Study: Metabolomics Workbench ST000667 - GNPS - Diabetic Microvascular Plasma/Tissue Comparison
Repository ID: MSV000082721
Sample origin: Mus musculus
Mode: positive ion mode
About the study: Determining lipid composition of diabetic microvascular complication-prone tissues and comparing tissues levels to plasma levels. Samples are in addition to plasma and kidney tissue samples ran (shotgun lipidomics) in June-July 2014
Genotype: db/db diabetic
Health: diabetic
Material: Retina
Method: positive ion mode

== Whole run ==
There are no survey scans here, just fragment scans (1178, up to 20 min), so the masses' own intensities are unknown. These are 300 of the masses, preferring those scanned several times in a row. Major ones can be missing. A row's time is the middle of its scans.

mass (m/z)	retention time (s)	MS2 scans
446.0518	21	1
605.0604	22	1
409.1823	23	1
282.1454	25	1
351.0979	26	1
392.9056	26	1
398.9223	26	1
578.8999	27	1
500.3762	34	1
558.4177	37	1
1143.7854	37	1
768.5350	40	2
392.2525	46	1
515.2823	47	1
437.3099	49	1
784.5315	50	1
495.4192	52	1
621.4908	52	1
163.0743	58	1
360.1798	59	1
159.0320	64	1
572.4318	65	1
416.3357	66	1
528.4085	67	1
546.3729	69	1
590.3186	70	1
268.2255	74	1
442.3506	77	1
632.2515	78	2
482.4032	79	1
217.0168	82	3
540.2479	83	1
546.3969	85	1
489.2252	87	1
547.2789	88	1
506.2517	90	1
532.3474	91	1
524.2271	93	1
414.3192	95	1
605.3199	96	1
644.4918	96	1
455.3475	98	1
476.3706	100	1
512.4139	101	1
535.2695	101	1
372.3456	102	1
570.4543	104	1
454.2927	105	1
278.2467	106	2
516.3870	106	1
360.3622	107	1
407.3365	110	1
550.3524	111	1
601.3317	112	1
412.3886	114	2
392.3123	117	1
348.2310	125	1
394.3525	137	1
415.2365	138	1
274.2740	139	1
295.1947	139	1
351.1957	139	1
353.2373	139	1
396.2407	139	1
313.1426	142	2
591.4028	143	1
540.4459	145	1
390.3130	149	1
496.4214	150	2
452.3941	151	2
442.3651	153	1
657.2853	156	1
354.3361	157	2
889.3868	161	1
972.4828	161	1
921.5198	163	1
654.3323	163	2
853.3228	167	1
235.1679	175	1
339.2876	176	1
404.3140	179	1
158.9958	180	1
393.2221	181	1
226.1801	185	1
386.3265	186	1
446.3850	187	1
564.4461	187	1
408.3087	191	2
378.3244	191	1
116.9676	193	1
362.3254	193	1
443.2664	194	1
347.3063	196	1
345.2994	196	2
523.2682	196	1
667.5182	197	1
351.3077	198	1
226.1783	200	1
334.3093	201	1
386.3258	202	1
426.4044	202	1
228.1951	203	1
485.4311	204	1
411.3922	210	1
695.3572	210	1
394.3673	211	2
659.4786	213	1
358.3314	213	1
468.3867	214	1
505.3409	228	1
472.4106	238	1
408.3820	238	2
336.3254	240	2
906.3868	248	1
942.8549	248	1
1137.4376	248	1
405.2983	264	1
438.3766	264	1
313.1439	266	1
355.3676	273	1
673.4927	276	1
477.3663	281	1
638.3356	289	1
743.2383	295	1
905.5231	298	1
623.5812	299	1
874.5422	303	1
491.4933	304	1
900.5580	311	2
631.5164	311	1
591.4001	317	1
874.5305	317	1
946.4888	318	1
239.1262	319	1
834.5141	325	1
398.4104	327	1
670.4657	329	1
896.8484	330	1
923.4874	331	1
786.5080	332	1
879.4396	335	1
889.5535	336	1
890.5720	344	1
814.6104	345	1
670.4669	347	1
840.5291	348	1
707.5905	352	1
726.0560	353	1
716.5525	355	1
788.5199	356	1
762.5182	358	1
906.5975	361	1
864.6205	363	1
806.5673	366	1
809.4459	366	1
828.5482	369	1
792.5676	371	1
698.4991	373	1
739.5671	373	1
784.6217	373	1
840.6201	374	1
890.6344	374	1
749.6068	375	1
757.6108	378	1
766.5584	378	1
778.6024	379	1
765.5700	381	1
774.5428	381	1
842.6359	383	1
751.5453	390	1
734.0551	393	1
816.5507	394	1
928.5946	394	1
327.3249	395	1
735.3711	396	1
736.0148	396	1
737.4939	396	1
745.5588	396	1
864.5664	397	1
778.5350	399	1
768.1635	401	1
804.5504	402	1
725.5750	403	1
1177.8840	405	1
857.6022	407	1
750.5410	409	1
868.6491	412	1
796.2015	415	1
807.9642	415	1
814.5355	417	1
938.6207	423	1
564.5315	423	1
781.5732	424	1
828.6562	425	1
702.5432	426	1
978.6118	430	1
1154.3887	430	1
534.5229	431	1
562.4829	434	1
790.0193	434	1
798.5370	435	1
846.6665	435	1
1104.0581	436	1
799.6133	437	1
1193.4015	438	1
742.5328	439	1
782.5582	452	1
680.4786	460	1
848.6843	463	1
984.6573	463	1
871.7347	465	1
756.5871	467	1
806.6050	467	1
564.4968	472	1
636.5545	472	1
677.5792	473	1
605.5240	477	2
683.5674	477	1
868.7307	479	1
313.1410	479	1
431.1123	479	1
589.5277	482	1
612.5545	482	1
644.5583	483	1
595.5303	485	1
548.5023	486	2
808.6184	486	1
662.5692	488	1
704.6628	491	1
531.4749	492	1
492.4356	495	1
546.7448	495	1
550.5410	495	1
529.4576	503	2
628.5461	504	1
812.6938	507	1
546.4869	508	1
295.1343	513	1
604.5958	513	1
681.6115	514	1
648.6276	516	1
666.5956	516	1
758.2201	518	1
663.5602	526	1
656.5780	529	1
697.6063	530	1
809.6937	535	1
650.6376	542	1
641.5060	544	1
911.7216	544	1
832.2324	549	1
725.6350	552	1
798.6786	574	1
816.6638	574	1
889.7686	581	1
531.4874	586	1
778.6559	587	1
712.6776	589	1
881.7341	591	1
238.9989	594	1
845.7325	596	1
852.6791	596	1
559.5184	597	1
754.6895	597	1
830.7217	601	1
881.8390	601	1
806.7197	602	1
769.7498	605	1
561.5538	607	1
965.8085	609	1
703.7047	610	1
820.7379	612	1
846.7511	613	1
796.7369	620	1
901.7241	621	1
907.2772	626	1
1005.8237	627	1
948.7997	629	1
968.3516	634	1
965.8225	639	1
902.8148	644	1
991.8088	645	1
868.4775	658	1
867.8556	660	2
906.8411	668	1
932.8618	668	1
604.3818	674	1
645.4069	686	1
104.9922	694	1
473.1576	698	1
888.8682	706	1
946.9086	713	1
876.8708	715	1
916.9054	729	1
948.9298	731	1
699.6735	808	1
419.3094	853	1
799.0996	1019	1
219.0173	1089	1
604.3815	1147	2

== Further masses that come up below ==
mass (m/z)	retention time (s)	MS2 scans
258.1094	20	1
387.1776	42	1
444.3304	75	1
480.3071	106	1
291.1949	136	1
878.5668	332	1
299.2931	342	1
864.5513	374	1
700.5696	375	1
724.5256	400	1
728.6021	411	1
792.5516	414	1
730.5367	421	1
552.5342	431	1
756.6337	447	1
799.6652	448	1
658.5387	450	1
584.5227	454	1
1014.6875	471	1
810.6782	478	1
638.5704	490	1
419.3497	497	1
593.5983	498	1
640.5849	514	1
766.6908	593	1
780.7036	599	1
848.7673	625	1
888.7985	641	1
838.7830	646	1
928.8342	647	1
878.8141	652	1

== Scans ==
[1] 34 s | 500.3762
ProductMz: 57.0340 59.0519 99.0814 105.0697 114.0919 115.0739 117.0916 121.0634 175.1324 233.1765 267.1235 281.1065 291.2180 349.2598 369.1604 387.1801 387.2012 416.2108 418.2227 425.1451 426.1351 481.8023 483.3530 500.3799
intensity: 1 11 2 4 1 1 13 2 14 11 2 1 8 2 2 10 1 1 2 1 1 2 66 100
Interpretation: Neutral losses: NH3 to 483.3530. [M+NH4]+ of C24H50O9; a weak lead is PPG (8), CC(O)COC(C)COC(C)COC(C)COC(C)COC(C)COC(C)COC(C)CO or something close to it. Estimated probability 0.66. Likely class: Organooxygen compounds.
Ranked candidates for C24H50O9 [M+NH4]+:
- PPG (8), CC(O)COC(C)COC(C)COC(C)COC(C)COC(C)COC(C)COC(C)CO (19%)
- CC(O)COC(C)COC(C)COC(C)COCC(C)OCC(C)OCC(C)OCC(C)O (7%)
- OCCCOCCCOCCCOCCCOCCCOCCCOCCCOCCCO (6%)
- none of these (68%)

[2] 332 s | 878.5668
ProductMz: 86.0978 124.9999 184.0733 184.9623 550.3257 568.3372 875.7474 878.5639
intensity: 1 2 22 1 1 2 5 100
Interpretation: PC 44:12, C52H80NO8P, [M+H]+; phosphatidylcholine by its class-specific fragments.

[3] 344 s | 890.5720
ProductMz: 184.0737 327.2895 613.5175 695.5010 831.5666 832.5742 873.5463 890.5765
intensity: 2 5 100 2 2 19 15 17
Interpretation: Peaks explained: 873.5463 C46H82O13P+, 613.5175 C40H69O4+, 327.2895 C20H39O3+. phosphatidylinositol; PI 37:4; C46H81O13P; [M+NH4]+.

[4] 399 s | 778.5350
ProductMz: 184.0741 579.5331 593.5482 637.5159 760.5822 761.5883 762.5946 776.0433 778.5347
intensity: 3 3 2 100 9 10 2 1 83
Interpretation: Lipid: PE 39:6 (C44H76NO8P, [M+H]+).

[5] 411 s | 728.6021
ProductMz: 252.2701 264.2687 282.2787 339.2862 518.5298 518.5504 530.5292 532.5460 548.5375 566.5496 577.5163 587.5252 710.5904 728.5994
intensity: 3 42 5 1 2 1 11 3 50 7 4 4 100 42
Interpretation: Assigned ions: 710.5904 C42H80NO7+, 566.5496 C36H72NO3+, 548.5375 C36H70NO2+, 530.5292 C36H68NO+, 282.2787 C18H36NO+, 264.2687 C18H34N+. [M+H]+ of HexCer 18:1;O2/18:0, C42H81NO8 (rule-based lipid annotation).

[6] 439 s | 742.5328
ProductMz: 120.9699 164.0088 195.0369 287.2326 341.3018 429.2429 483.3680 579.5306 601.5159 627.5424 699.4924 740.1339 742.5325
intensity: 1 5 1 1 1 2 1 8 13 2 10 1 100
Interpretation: Neutral losses: C2H8NO4P to 601.5159. Tentatively the lipid PE 34:0 (C39H78NO8P, [M+Na]+). Estimated probability 0.66.

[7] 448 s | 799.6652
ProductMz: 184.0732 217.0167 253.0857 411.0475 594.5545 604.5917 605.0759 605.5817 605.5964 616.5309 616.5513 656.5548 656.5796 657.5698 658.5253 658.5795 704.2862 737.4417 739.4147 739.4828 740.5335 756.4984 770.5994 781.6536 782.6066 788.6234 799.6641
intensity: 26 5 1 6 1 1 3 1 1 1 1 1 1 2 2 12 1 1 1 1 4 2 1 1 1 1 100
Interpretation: Peaks explained: 657.5698 C38H78N2O4P+, 184.0732 C5H15NO4P+. sphingomyelin; SM 41:2;O2; C46H91N2O6P; [M+H]+.

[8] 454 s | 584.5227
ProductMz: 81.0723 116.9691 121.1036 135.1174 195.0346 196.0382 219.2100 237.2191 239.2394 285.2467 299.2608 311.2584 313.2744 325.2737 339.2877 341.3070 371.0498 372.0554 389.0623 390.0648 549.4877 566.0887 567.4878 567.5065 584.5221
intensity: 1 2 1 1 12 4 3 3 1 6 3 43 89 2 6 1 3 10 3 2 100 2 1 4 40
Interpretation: DG 16:0_16:1, C35H66O5, [M+NH4]+; diacylglycerol by its class-specific fragments.

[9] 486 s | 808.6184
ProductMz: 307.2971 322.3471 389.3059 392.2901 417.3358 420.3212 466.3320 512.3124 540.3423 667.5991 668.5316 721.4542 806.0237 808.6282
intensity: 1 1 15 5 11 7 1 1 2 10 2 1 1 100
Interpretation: Neutral losses: C2H8NO4P to 667.5991. Fragments: 417.3358 C27H45O3+, 389.3059 C25H41O3+. Tentatively the lipid PE O-42:5 (C47H86NO7P, [M+H]+). Estimated probability 0.57.

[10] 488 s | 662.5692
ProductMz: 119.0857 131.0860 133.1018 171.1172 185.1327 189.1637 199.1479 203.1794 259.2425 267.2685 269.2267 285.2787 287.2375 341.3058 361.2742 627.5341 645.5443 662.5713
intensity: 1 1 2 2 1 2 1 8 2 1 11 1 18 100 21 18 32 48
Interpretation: [M+NH4]+ of DG 18:0_20:4, C41H72O5 (rule-based lipid annotation).

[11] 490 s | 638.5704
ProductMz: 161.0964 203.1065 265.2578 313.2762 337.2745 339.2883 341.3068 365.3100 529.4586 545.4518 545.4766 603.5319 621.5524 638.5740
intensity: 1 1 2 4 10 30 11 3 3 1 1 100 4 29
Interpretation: Lipid: DG 36:2 (C39H72O5, [M+NH4]+).

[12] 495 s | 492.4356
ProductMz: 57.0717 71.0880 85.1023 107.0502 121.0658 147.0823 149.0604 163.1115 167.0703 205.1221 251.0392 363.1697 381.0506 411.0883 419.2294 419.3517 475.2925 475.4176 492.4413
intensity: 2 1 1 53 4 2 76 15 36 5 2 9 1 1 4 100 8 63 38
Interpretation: [M+NH4]+ of C31H54O3; a weak lead is octadecyl 3-(3-tert-butyl-4-hydroxyphenyl)propanoate, CCCCCCCCCCCCCCCCCCOC(=O)CCc1ccc(O)c(C(C)(C)C)c1 or something close to it. Estimated probability 0.68. Likely class: Fatty Acyls.

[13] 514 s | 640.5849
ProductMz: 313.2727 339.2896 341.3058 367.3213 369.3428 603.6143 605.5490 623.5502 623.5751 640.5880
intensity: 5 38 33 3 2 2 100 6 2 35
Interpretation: Fragments are those of a diacylglycerol. Mass fits DG 18:0_18:1, C39H74O5, as [M+NH4]+.

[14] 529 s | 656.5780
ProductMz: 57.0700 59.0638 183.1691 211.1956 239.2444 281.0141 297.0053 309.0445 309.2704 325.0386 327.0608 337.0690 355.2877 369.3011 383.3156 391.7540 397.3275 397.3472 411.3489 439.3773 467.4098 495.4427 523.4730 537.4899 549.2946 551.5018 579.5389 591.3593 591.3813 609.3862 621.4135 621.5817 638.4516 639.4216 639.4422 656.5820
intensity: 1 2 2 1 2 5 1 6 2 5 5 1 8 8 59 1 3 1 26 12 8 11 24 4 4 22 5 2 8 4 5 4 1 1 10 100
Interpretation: Level 3: TG 36:0 | C39H74O6 | [M+NH4]+.

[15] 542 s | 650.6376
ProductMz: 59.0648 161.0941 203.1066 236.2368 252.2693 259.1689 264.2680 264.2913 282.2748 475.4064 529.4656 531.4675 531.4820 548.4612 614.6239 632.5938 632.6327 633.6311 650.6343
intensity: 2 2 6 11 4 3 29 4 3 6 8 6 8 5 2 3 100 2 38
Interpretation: Assigned ions: 632.6327 C42H82NO2+, 264.2680 C18H34N+, 252.2693 C17H34N+, 236.2368 C16H30N+. Tentatively the lipid Cer 42:1;O2 (C42H83NO3, [M+H]+). Estimated probability 0.52.

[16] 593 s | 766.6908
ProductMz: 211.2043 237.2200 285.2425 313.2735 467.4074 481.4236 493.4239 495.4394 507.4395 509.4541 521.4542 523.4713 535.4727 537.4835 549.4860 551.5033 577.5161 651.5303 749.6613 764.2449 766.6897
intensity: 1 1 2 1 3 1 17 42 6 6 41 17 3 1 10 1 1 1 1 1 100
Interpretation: Level 3: TG 44:1 | C47H88O6 | [M+NH4]+.

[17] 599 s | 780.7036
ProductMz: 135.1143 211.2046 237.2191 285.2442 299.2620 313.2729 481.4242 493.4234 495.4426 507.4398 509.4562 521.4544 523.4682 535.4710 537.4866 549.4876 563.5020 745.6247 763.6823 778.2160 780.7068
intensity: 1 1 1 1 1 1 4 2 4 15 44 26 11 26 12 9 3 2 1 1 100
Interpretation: Level 3: TG 45:1 | C48H90O6 | [M+NH4]+.

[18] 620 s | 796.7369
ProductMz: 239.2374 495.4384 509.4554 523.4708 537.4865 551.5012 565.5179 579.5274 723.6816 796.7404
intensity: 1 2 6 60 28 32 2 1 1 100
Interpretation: Peaks explained: 551.5012 C35H67O4+, 523.4708 C33H63O4+. Level 3: TG 46:0 | C49H94O6 | [M+NH4]+.

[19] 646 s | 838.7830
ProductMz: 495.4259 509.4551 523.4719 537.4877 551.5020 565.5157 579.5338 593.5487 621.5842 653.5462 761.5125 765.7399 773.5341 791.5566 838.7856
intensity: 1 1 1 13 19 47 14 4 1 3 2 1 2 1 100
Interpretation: triacylglycerol; TG 49:0; C52H100O6; [M+NH4]+. Only the total of carbons and double bonds is known.

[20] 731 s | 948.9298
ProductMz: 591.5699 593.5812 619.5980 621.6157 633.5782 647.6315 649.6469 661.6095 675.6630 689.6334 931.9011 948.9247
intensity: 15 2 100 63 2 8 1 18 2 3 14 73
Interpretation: Level 3: C61H118O5 | [M+NH4]+ | TG O-58:1 or isomer. Sum composition; the individual chains are not resolved. (ether triacylglycerol)

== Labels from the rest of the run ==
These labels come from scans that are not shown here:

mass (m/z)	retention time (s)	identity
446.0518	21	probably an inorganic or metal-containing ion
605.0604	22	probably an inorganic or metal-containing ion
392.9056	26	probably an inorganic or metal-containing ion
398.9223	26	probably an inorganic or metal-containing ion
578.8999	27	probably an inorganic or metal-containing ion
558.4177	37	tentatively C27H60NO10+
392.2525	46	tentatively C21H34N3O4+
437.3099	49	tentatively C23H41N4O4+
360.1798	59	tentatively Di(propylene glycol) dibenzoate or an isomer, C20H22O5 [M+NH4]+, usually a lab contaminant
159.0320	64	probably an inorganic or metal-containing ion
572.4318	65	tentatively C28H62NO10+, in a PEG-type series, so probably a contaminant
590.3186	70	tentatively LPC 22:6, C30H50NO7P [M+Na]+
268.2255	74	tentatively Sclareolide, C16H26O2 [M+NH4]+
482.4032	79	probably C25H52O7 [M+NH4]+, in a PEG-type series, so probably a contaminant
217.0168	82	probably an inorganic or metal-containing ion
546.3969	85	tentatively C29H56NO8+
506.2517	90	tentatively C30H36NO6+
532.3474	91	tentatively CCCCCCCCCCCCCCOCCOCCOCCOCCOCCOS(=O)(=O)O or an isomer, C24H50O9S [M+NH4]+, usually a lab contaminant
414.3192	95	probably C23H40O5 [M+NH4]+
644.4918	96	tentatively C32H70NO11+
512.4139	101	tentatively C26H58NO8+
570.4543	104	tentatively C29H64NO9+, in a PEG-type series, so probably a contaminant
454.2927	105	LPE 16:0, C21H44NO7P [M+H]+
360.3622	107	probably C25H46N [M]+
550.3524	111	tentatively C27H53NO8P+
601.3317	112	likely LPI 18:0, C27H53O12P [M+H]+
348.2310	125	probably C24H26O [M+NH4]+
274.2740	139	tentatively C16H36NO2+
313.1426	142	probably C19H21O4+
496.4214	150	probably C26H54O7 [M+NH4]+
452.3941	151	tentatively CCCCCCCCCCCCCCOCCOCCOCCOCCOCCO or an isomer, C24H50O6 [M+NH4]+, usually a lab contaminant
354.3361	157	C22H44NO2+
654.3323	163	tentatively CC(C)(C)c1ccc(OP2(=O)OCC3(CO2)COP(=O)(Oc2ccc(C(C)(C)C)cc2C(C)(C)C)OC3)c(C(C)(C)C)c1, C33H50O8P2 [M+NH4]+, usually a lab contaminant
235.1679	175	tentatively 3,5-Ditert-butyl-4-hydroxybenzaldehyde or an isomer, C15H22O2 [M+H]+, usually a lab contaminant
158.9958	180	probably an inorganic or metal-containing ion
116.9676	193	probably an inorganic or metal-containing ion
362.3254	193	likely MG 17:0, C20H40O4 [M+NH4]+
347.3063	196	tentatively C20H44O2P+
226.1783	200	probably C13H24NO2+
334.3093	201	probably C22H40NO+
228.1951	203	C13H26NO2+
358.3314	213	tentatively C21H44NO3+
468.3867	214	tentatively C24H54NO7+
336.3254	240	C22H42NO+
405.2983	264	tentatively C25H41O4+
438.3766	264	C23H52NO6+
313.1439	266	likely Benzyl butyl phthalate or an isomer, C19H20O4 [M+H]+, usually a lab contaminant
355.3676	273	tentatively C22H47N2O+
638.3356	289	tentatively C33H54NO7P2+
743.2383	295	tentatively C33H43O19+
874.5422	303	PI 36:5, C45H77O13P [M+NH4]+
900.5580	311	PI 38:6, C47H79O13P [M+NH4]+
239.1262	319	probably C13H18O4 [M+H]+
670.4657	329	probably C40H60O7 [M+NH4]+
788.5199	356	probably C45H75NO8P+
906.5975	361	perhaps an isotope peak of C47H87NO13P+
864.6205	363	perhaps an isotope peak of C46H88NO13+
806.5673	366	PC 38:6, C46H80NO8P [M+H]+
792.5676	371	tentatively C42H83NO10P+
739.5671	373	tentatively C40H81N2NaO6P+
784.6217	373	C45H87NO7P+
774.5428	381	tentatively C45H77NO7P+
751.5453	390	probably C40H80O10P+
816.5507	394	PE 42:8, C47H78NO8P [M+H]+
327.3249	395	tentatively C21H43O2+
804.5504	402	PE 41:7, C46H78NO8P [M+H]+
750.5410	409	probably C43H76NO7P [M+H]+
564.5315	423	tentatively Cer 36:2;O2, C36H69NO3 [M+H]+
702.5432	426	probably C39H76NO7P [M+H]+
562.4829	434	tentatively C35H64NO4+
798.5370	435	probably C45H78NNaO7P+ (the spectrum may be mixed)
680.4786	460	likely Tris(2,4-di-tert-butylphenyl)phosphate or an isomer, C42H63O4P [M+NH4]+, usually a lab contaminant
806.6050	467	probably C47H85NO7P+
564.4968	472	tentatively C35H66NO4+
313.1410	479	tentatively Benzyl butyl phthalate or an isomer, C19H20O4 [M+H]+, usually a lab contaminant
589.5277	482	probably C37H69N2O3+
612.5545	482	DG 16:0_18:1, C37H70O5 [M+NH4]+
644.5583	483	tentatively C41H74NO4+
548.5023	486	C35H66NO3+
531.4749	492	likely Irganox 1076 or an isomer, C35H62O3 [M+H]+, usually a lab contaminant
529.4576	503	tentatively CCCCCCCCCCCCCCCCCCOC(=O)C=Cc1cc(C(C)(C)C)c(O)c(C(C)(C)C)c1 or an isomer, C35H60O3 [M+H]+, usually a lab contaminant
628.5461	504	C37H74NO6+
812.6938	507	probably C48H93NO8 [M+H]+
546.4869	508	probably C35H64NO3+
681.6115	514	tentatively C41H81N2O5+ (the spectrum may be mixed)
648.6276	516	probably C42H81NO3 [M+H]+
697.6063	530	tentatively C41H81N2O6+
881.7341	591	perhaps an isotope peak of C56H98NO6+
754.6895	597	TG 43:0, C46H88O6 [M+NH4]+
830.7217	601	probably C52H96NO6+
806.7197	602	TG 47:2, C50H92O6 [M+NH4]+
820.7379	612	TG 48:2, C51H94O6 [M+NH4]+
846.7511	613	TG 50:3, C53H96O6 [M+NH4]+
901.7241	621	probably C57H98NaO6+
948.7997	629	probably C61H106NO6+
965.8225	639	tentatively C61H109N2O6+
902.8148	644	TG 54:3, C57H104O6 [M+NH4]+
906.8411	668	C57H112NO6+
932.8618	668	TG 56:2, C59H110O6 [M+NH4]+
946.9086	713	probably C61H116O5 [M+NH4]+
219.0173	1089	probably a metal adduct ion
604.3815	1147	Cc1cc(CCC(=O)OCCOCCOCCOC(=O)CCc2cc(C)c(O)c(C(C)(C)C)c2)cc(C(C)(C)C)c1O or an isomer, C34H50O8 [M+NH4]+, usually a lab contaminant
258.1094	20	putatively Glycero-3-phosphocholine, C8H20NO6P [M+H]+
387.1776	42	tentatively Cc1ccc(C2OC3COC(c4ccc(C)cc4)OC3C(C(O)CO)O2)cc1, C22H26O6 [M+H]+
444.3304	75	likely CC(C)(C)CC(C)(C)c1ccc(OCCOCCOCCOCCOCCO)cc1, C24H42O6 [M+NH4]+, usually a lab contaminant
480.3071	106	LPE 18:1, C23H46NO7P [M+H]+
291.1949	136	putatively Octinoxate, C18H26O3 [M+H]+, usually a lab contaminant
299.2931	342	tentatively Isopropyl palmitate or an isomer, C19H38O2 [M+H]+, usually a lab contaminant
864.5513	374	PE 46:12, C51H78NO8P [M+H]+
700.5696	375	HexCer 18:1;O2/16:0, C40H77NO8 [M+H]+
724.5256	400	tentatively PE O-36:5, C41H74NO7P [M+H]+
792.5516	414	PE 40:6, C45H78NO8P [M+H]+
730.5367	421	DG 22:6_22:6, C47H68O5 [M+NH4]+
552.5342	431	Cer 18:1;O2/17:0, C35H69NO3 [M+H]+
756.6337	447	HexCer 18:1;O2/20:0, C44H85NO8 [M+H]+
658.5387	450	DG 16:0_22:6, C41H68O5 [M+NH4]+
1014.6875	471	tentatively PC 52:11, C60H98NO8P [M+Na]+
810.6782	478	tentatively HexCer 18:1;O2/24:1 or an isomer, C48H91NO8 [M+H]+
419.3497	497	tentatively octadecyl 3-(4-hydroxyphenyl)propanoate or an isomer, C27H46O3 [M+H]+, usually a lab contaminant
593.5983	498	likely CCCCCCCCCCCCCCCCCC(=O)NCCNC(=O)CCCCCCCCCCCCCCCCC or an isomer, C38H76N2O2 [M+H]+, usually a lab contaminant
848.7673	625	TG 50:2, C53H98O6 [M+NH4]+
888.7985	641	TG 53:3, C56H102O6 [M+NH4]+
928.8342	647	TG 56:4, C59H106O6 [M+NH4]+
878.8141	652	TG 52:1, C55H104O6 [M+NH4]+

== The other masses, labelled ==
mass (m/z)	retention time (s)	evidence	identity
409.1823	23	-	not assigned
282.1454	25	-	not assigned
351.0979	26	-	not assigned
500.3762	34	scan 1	tentatively PPG (8) or an isomer, C24H50O9 [M+NH4]+, usually a lab contaminant
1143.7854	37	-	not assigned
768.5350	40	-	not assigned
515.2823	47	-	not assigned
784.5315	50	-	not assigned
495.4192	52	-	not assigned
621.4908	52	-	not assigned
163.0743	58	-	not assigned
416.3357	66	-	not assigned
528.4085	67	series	likely an ethoxylated polymer, one of a series 44.026 Da apart in neutral mass
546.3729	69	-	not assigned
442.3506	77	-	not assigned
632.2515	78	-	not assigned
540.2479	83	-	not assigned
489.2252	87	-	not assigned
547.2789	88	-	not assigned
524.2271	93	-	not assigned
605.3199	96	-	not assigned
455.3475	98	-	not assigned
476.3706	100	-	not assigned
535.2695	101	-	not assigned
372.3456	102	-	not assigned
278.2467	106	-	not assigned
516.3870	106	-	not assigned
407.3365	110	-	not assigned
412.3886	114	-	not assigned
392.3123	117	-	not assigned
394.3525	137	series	likely an ethoxylated polymer, one of a series 44.026 Da apart in neutral mass
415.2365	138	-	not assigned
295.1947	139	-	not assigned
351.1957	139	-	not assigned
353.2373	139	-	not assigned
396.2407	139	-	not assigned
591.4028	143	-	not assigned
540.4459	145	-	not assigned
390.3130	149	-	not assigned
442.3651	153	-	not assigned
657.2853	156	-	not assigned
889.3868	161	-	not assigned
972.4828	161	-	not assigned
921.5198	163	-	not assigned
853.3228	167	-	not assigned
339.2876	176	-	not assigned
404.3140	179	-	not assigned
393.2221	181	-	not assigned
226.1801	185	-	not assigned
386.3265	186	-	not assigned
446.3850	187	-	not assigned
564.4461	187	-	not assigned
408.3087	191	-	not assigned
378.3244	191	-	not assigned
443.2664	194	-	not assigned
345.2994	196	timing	probably [M+H]+ of the molecule that gives 362.3254 (likely MG 17:0)
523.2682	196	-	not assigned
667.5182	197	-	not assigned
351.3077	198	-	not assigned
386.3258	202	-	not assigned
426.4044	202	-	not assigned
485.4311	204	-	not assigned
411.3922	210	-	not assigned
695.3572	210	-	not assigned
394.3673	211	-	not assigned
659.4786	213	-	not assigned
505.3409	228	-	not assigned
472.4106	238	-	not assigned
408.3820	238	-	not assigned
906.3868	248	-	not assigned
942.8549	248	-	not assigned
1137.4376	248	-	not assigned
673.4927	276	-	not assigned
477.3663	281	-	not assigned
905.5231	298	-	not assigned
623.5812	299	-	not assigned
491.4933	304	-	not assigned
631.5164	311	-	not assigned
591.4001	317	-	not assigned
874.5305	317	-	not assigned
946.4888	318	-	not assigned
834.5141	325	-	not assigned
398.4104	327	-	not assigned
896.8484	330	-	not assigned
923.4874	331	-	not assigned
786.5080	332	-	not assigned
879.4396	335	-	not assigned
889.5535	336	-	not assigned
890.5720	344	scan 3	PI 37:4, C46H81O13P [M+NH4]+
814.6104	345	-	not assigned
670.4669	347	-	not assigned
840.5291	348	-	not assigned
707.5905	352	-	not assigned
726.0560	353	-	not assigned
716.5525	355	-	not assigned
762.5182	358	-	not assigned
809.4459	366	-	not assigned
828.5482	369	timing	probably [M+Na]+ of the molecule that gives 806.5673 (PC 38:6)
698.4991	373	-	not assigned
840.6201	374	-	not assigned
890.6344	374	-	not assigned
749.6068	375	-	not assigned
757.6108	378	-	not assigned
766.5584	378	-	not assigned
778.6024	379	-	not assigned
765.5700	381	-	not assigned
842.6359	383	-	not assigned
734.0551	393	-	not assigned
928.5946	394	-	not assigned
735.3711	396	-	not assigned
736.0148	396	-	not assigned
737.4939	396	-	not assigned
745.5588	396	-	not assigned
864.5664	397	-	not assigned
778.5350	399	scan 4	PE 39:6, C44H76NO8P [M+H]+
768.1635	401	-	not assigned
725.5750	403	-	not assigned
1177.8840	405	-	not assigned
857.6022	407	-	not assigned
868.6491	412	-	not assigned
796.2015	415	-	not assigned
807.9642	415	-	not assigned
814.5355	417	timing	probably [M+Na]+ of the molecule that gives 792.5516 (PE 40:6)
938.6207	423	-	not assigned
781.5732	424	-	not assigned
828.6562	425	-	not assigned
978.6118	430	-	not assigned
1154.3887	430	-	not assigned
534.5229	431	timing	probably [M+H-H2O]+ of the molecule that gives 552.5342 (Cer 18:1;O2/17:0)
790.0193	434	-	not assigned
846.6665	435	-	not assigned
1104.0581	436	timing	probably [2M+H]+ of the molecule that gives 552.5342 (Cer 18:1;O2/17:0)
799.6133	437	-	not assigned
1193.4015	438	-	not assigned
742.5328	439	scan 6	tentatively PE 34:0, C39H78NO8P [M+Na]+
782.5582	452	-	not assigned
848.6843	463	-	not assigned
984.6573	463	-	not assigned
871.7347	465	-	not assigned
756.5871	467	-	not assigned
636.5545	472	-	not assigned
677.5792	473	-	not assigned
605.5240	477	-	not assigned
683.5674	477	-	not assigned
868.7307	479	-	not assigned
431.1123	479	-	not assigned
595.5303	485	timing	probably [M+H]+ of the molecule that gives 612.5545 (DG 16:0_18:1)
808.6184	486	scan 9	tentatively PE O-42:5, C47H86NO7P [M+H]+
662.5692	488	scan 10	DG 18:0_20:4, C41H72O5 [M+NH4]+
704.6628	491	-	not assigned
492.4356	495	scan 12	tentatively octadecyl 3-(3-tert-butyl-4-hydroxyphenyl)propanoate or an isomer, C31H54O3 [M+NH4]+, usually a lab contaminant
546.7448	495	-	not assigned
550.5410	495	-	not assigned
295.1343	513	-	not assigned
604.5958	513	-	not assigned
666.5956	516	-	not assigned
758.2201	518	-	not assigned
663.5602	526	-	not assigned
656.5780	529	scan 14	TG 36:0, C39H74O6 [M+NH4]+
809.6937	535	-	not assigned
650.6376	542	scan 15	tentatively Cer 42:1;O2, C42H83NO3 [M+H]+
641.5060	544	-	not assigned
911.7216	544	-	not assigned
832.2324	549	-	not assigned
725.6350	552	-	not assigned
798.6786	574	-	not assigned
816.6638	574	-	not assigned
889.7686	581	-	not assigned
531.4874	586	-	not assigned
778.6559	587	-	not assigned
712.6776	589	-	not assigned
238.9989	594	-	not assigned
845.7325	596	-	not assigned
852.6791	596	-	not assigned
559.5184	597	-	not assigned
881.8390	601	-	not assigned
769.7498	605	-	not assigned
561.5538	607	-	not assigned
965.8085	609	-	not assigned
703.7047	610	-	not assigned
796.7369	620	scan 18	TG 46:0, C49H94O6 [M+NH4]+
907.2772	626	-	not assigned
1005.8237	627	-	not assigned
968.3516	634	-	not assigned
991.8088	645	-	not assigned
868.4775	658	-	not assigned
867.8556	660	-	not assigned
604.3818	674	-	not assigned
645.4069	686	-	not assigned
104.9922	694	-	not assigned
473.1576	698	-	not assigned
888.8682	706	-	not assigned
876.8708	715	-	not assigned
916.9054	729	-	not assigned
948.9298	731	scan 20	tentatively TG O-58:1 or an isomer, C61H118O5 [M+NH4]+
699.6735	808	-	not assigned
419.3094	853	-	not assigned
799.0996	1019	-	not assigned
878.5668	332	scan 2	PC 44:12, C52H80NO8P [M+H]+
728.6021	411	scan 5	HexCer 18:1;O2/18:0, C42H81NO8 [M+H]+
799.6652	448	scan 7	SM 41:2;O2, C46H91N2O6P [M+H]+
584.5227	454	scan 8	DG 16:0_16:1, C35H66O5 [M+NH4]+
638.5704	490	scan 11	DG 36:2, C39H72O5 [M+NH4]+
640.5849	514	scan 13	DG 18:0_18:1, C39H74O5 [M+NH4]+
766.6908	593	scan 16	TG 44:1, C47H88O6 [M+NH4]+
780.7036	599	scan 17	TG 45:1, C48H90O6 [M+NH4]+
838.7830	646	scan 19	TG 49:0, C52H100O6 [M+NH4]+

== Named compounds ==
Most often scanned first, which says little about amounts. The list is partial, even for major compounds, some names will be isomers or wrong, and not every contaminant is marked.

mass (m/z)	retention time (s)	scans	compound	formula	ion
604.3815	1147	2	Cc1cc(CCC(=O)OCCOCCOCCOC(=O)CCc2cc(C)c(O)c(C(C)(C)C)c2)cc(C(C)(C)C)c1O or an isomer, usually a lab contaminant	C34H50O8	[M+NH4]+
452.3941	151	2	tentatively CCCCCCCCCCCCCCOCCOCCOCCOCCOCCO or an isomer, usually a lab contaminant	C24H50O6	[M+NH4]+
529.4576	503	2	tentatively CCCCCCCCCCCCCCCCCCOC(=O)C=Cc1cc(C(C)(C)C)c(O)c(C(C)(C)C)c1 or an isomer, usually a lab contaminant	C35H60O3	[M+H]+
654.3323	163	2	tentatively CC(C)(C)c1ccc(OP2(=O)OCC3(CO2)COP(=O)(Oc2ccc(C(C)(C)C)cc2C(C)(C)C)OC3)c(C(C)(C)C)c1, usually a lab contaminant	C33H50O8P2	[M+NH4]+
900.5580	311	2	PI 38:6	C47H79O13P	[M+NH4]+
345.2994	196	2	likely MG 17:0	C20H40O4	probably [M+H]+
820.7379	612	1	TG 48:2	C51H94O6	[M+NH4]+
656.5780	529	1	TG 36:0	C39H74O6	[M+NH4]+
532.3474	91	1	tentatively CCCCCCCCCCCCCCOCCOCCOCCOCCOCCOS(=O)(=O)O or an isomer, usually a lab contaminant	C24H50O9S	[M+NH4]+
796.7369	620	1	TG 46:0	C49H94O6	[M+NH4]+
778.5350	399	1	PE 39:6	C44H76NO8P	[M+H]+
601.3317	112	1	likely LPI 18:0	C27H53O12P	[M+H]+
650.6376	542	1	tentatively Cer 42:1;O2	C42H83NO3	[M+H]+
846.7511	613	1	TG 50:3	C53H96O6	[M+NH4]+
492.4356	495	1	tentatively octadecyl 3-(3-tert-butyl-4-hydroxyphenyl)propanoate or an isomer, usually a lab contaminant	C31H54O3	[M+NH4]+
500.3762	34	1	tentatively PPG (8) or an isomer, usually a lab contaminant	C24H50O9	[M+NH4]+
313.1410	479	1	tentatively Benzyl butyl phthalate or an isomer, usually a lab contaminant	C19H20O4	[M+H]+
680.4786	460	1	likely Tris(2,4-di-tert-butylphenyl)phosphate or an isomer, usually a lab contaminant	C42H63O4P	[M+NH4]+
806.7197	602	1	TG 47:2	C50H92O6	[M+NH4]+
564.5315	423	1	tentatively Cer 36:2;O2	C36H69NO3	[M+H]+
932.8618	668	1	TG 56:2	C59H110O6	[M+NH4]+
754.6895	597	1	TG 43:0	C46H88O6	[M+NH4]+
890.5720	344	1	PI 37:4	C46H81O13P	[M+NH4]+
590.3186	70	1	tentatively LPC 22:6	C30H50NO7P	[M+Na]+
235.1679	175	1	tentatively 3,5-Ditert-butyl-4-hydroxybenzaldehyde or an isomer, usually a lab contaminant	C15H22O2	[M+H]+
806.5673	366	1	PC 38:6	C46H80NO8P	[M+H]+
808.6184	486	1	tentatively PE O-42:5	C47H86NO7P	[M+H]+
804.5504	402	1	PE 41:7	C46H78NO8P	[M+H]+
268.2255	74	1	tentatively Sclareolide	C16H26O2	[M+NH4]+
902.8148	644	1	TG 54:3	C57H104O6	[M+NH4]+
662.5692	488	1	DG 18:0_20:4	C41H72O5	[M+NH4]+
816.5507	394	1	PE 42:8	C47H78NO8P	[M+H]+
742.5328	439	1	tentatively PE 34:0	C39H78NO8P	[M+Na]+
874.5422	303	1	PI 36:5	C45H77O13P	[M+NH4]+
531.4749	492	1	likely Irganox 1076 or an isomer, usually a lab contaminant	C35H62O3	[M+H]+
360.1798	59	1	tentatively Di(propylene glycol) dibenzoate or an isomer, usually a lab contaminant	C20H22O5	[M+NH4]+
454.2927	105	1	LPE 16:0	C21H44NO7P	[M+H]+
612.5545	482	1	DG 16:0_18:1	C37H70O5	[M+NH4]+
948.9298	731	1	tentatively TG O-58:1 or an isomer	C61H118O5	[M+NH4]+
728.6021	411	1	HexCer 18:1;O2/18:0	C42H81NO8	[M+H]+
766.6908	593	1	TG 44:1	C47H88O6	[M+NH4]+
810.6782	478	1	tentatively HexCer 18:1;O2/24:1 or an isomer	C48H91NO8	[M+H]+
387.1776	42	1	tentatively Cc1ccc(C2OC3COC(c4ccc(C)cc4)OC3C(C(O)CO)O2)cc1	C22H26O6	[M+H]+
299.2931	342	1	tentatively Isopropyl palmitate or an isomer, usually a lab contaminant	C19H38O2	[M+H]+
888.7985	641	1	TG 53:3	C56H102O6	[M+NH4]+
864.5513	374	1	PE 46:12	C51H78NO8P	[M+H]+
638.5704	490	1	DG 36:2	C39H72O5	[M+NH4]+
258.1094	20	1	putatively Glycero-3-phosphocholine	C8H20NO6P	[M+H]+
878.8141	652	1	TG 52:1	C55H104O6	[M+NH4]+
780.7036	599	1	TG 45:1	C48H90O6	[M+NH4]+
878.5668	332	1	PC 44:12	C52H80NO8P	[M+H]+
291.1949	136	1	putatively Octinoxate, usually a lab contaminant	C18H26O3	[M+H]+
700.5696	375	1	HexCer 18:1;O2/16:0	C40H77NO8	[M+H]+
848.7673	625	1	TG 50:2	C53H98O6	[M+NH4]+
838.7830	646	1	TG 49:0	C52H100O6	[M+NH4]+
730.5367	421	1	DG 22:6_22:6	C47H68O5	[M+NH4]+
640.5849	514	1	DG 18:0_18:1	C39H74O5	[M+NH4]+
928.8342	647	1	TG 56:4	C59H106O6	[M+NH4]+
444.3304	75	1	likely CC(C)(C)CC(C)(C)c1ccc(OCCOCCOCCOCCOCCO)cc1, usually a lab contaminant	C24H42O6	[M+NH4]+
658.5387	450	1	DG 16:0_22:6	C41H68O5	[M+NH4]+
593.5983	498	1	likely CCCCCCCCCCCCCCCCCC(=O)NCCNC(=O)CCCCCCCCCCCCCCCCC or an isomer, usually a lab contaminant	C38H76N2O2	[M+H]+
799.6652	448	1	SM 41:2;O2	C46H91N2O6P	[M+H]+
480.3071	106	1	LPE 18:1	C23H46NO7P	[M+H]+
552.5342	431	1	Cer 18:1;O2/17:0	C35H69NO3	[M+H]+
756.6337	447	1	HexCer 18:1;O2/20:0	C44H85NO8	[M+H]+
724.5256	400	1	tentatively PE O-36:5	C41H74NO7P	[M+H]+
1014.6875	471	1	tentatively PC 52:11	C60H98NO8P	[M+Na]+
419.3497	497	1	tentatively octadecyl 3-(4-hydroxyphenyl)propanoate or an isomer, usually a lab contaminant	C27H46O3	[M+H]+
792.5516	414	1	PE 40:6	C45H78NO8P	[M+H]+
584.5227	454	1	DG 16:0_16:1	C35H66O5	[M+NH4]+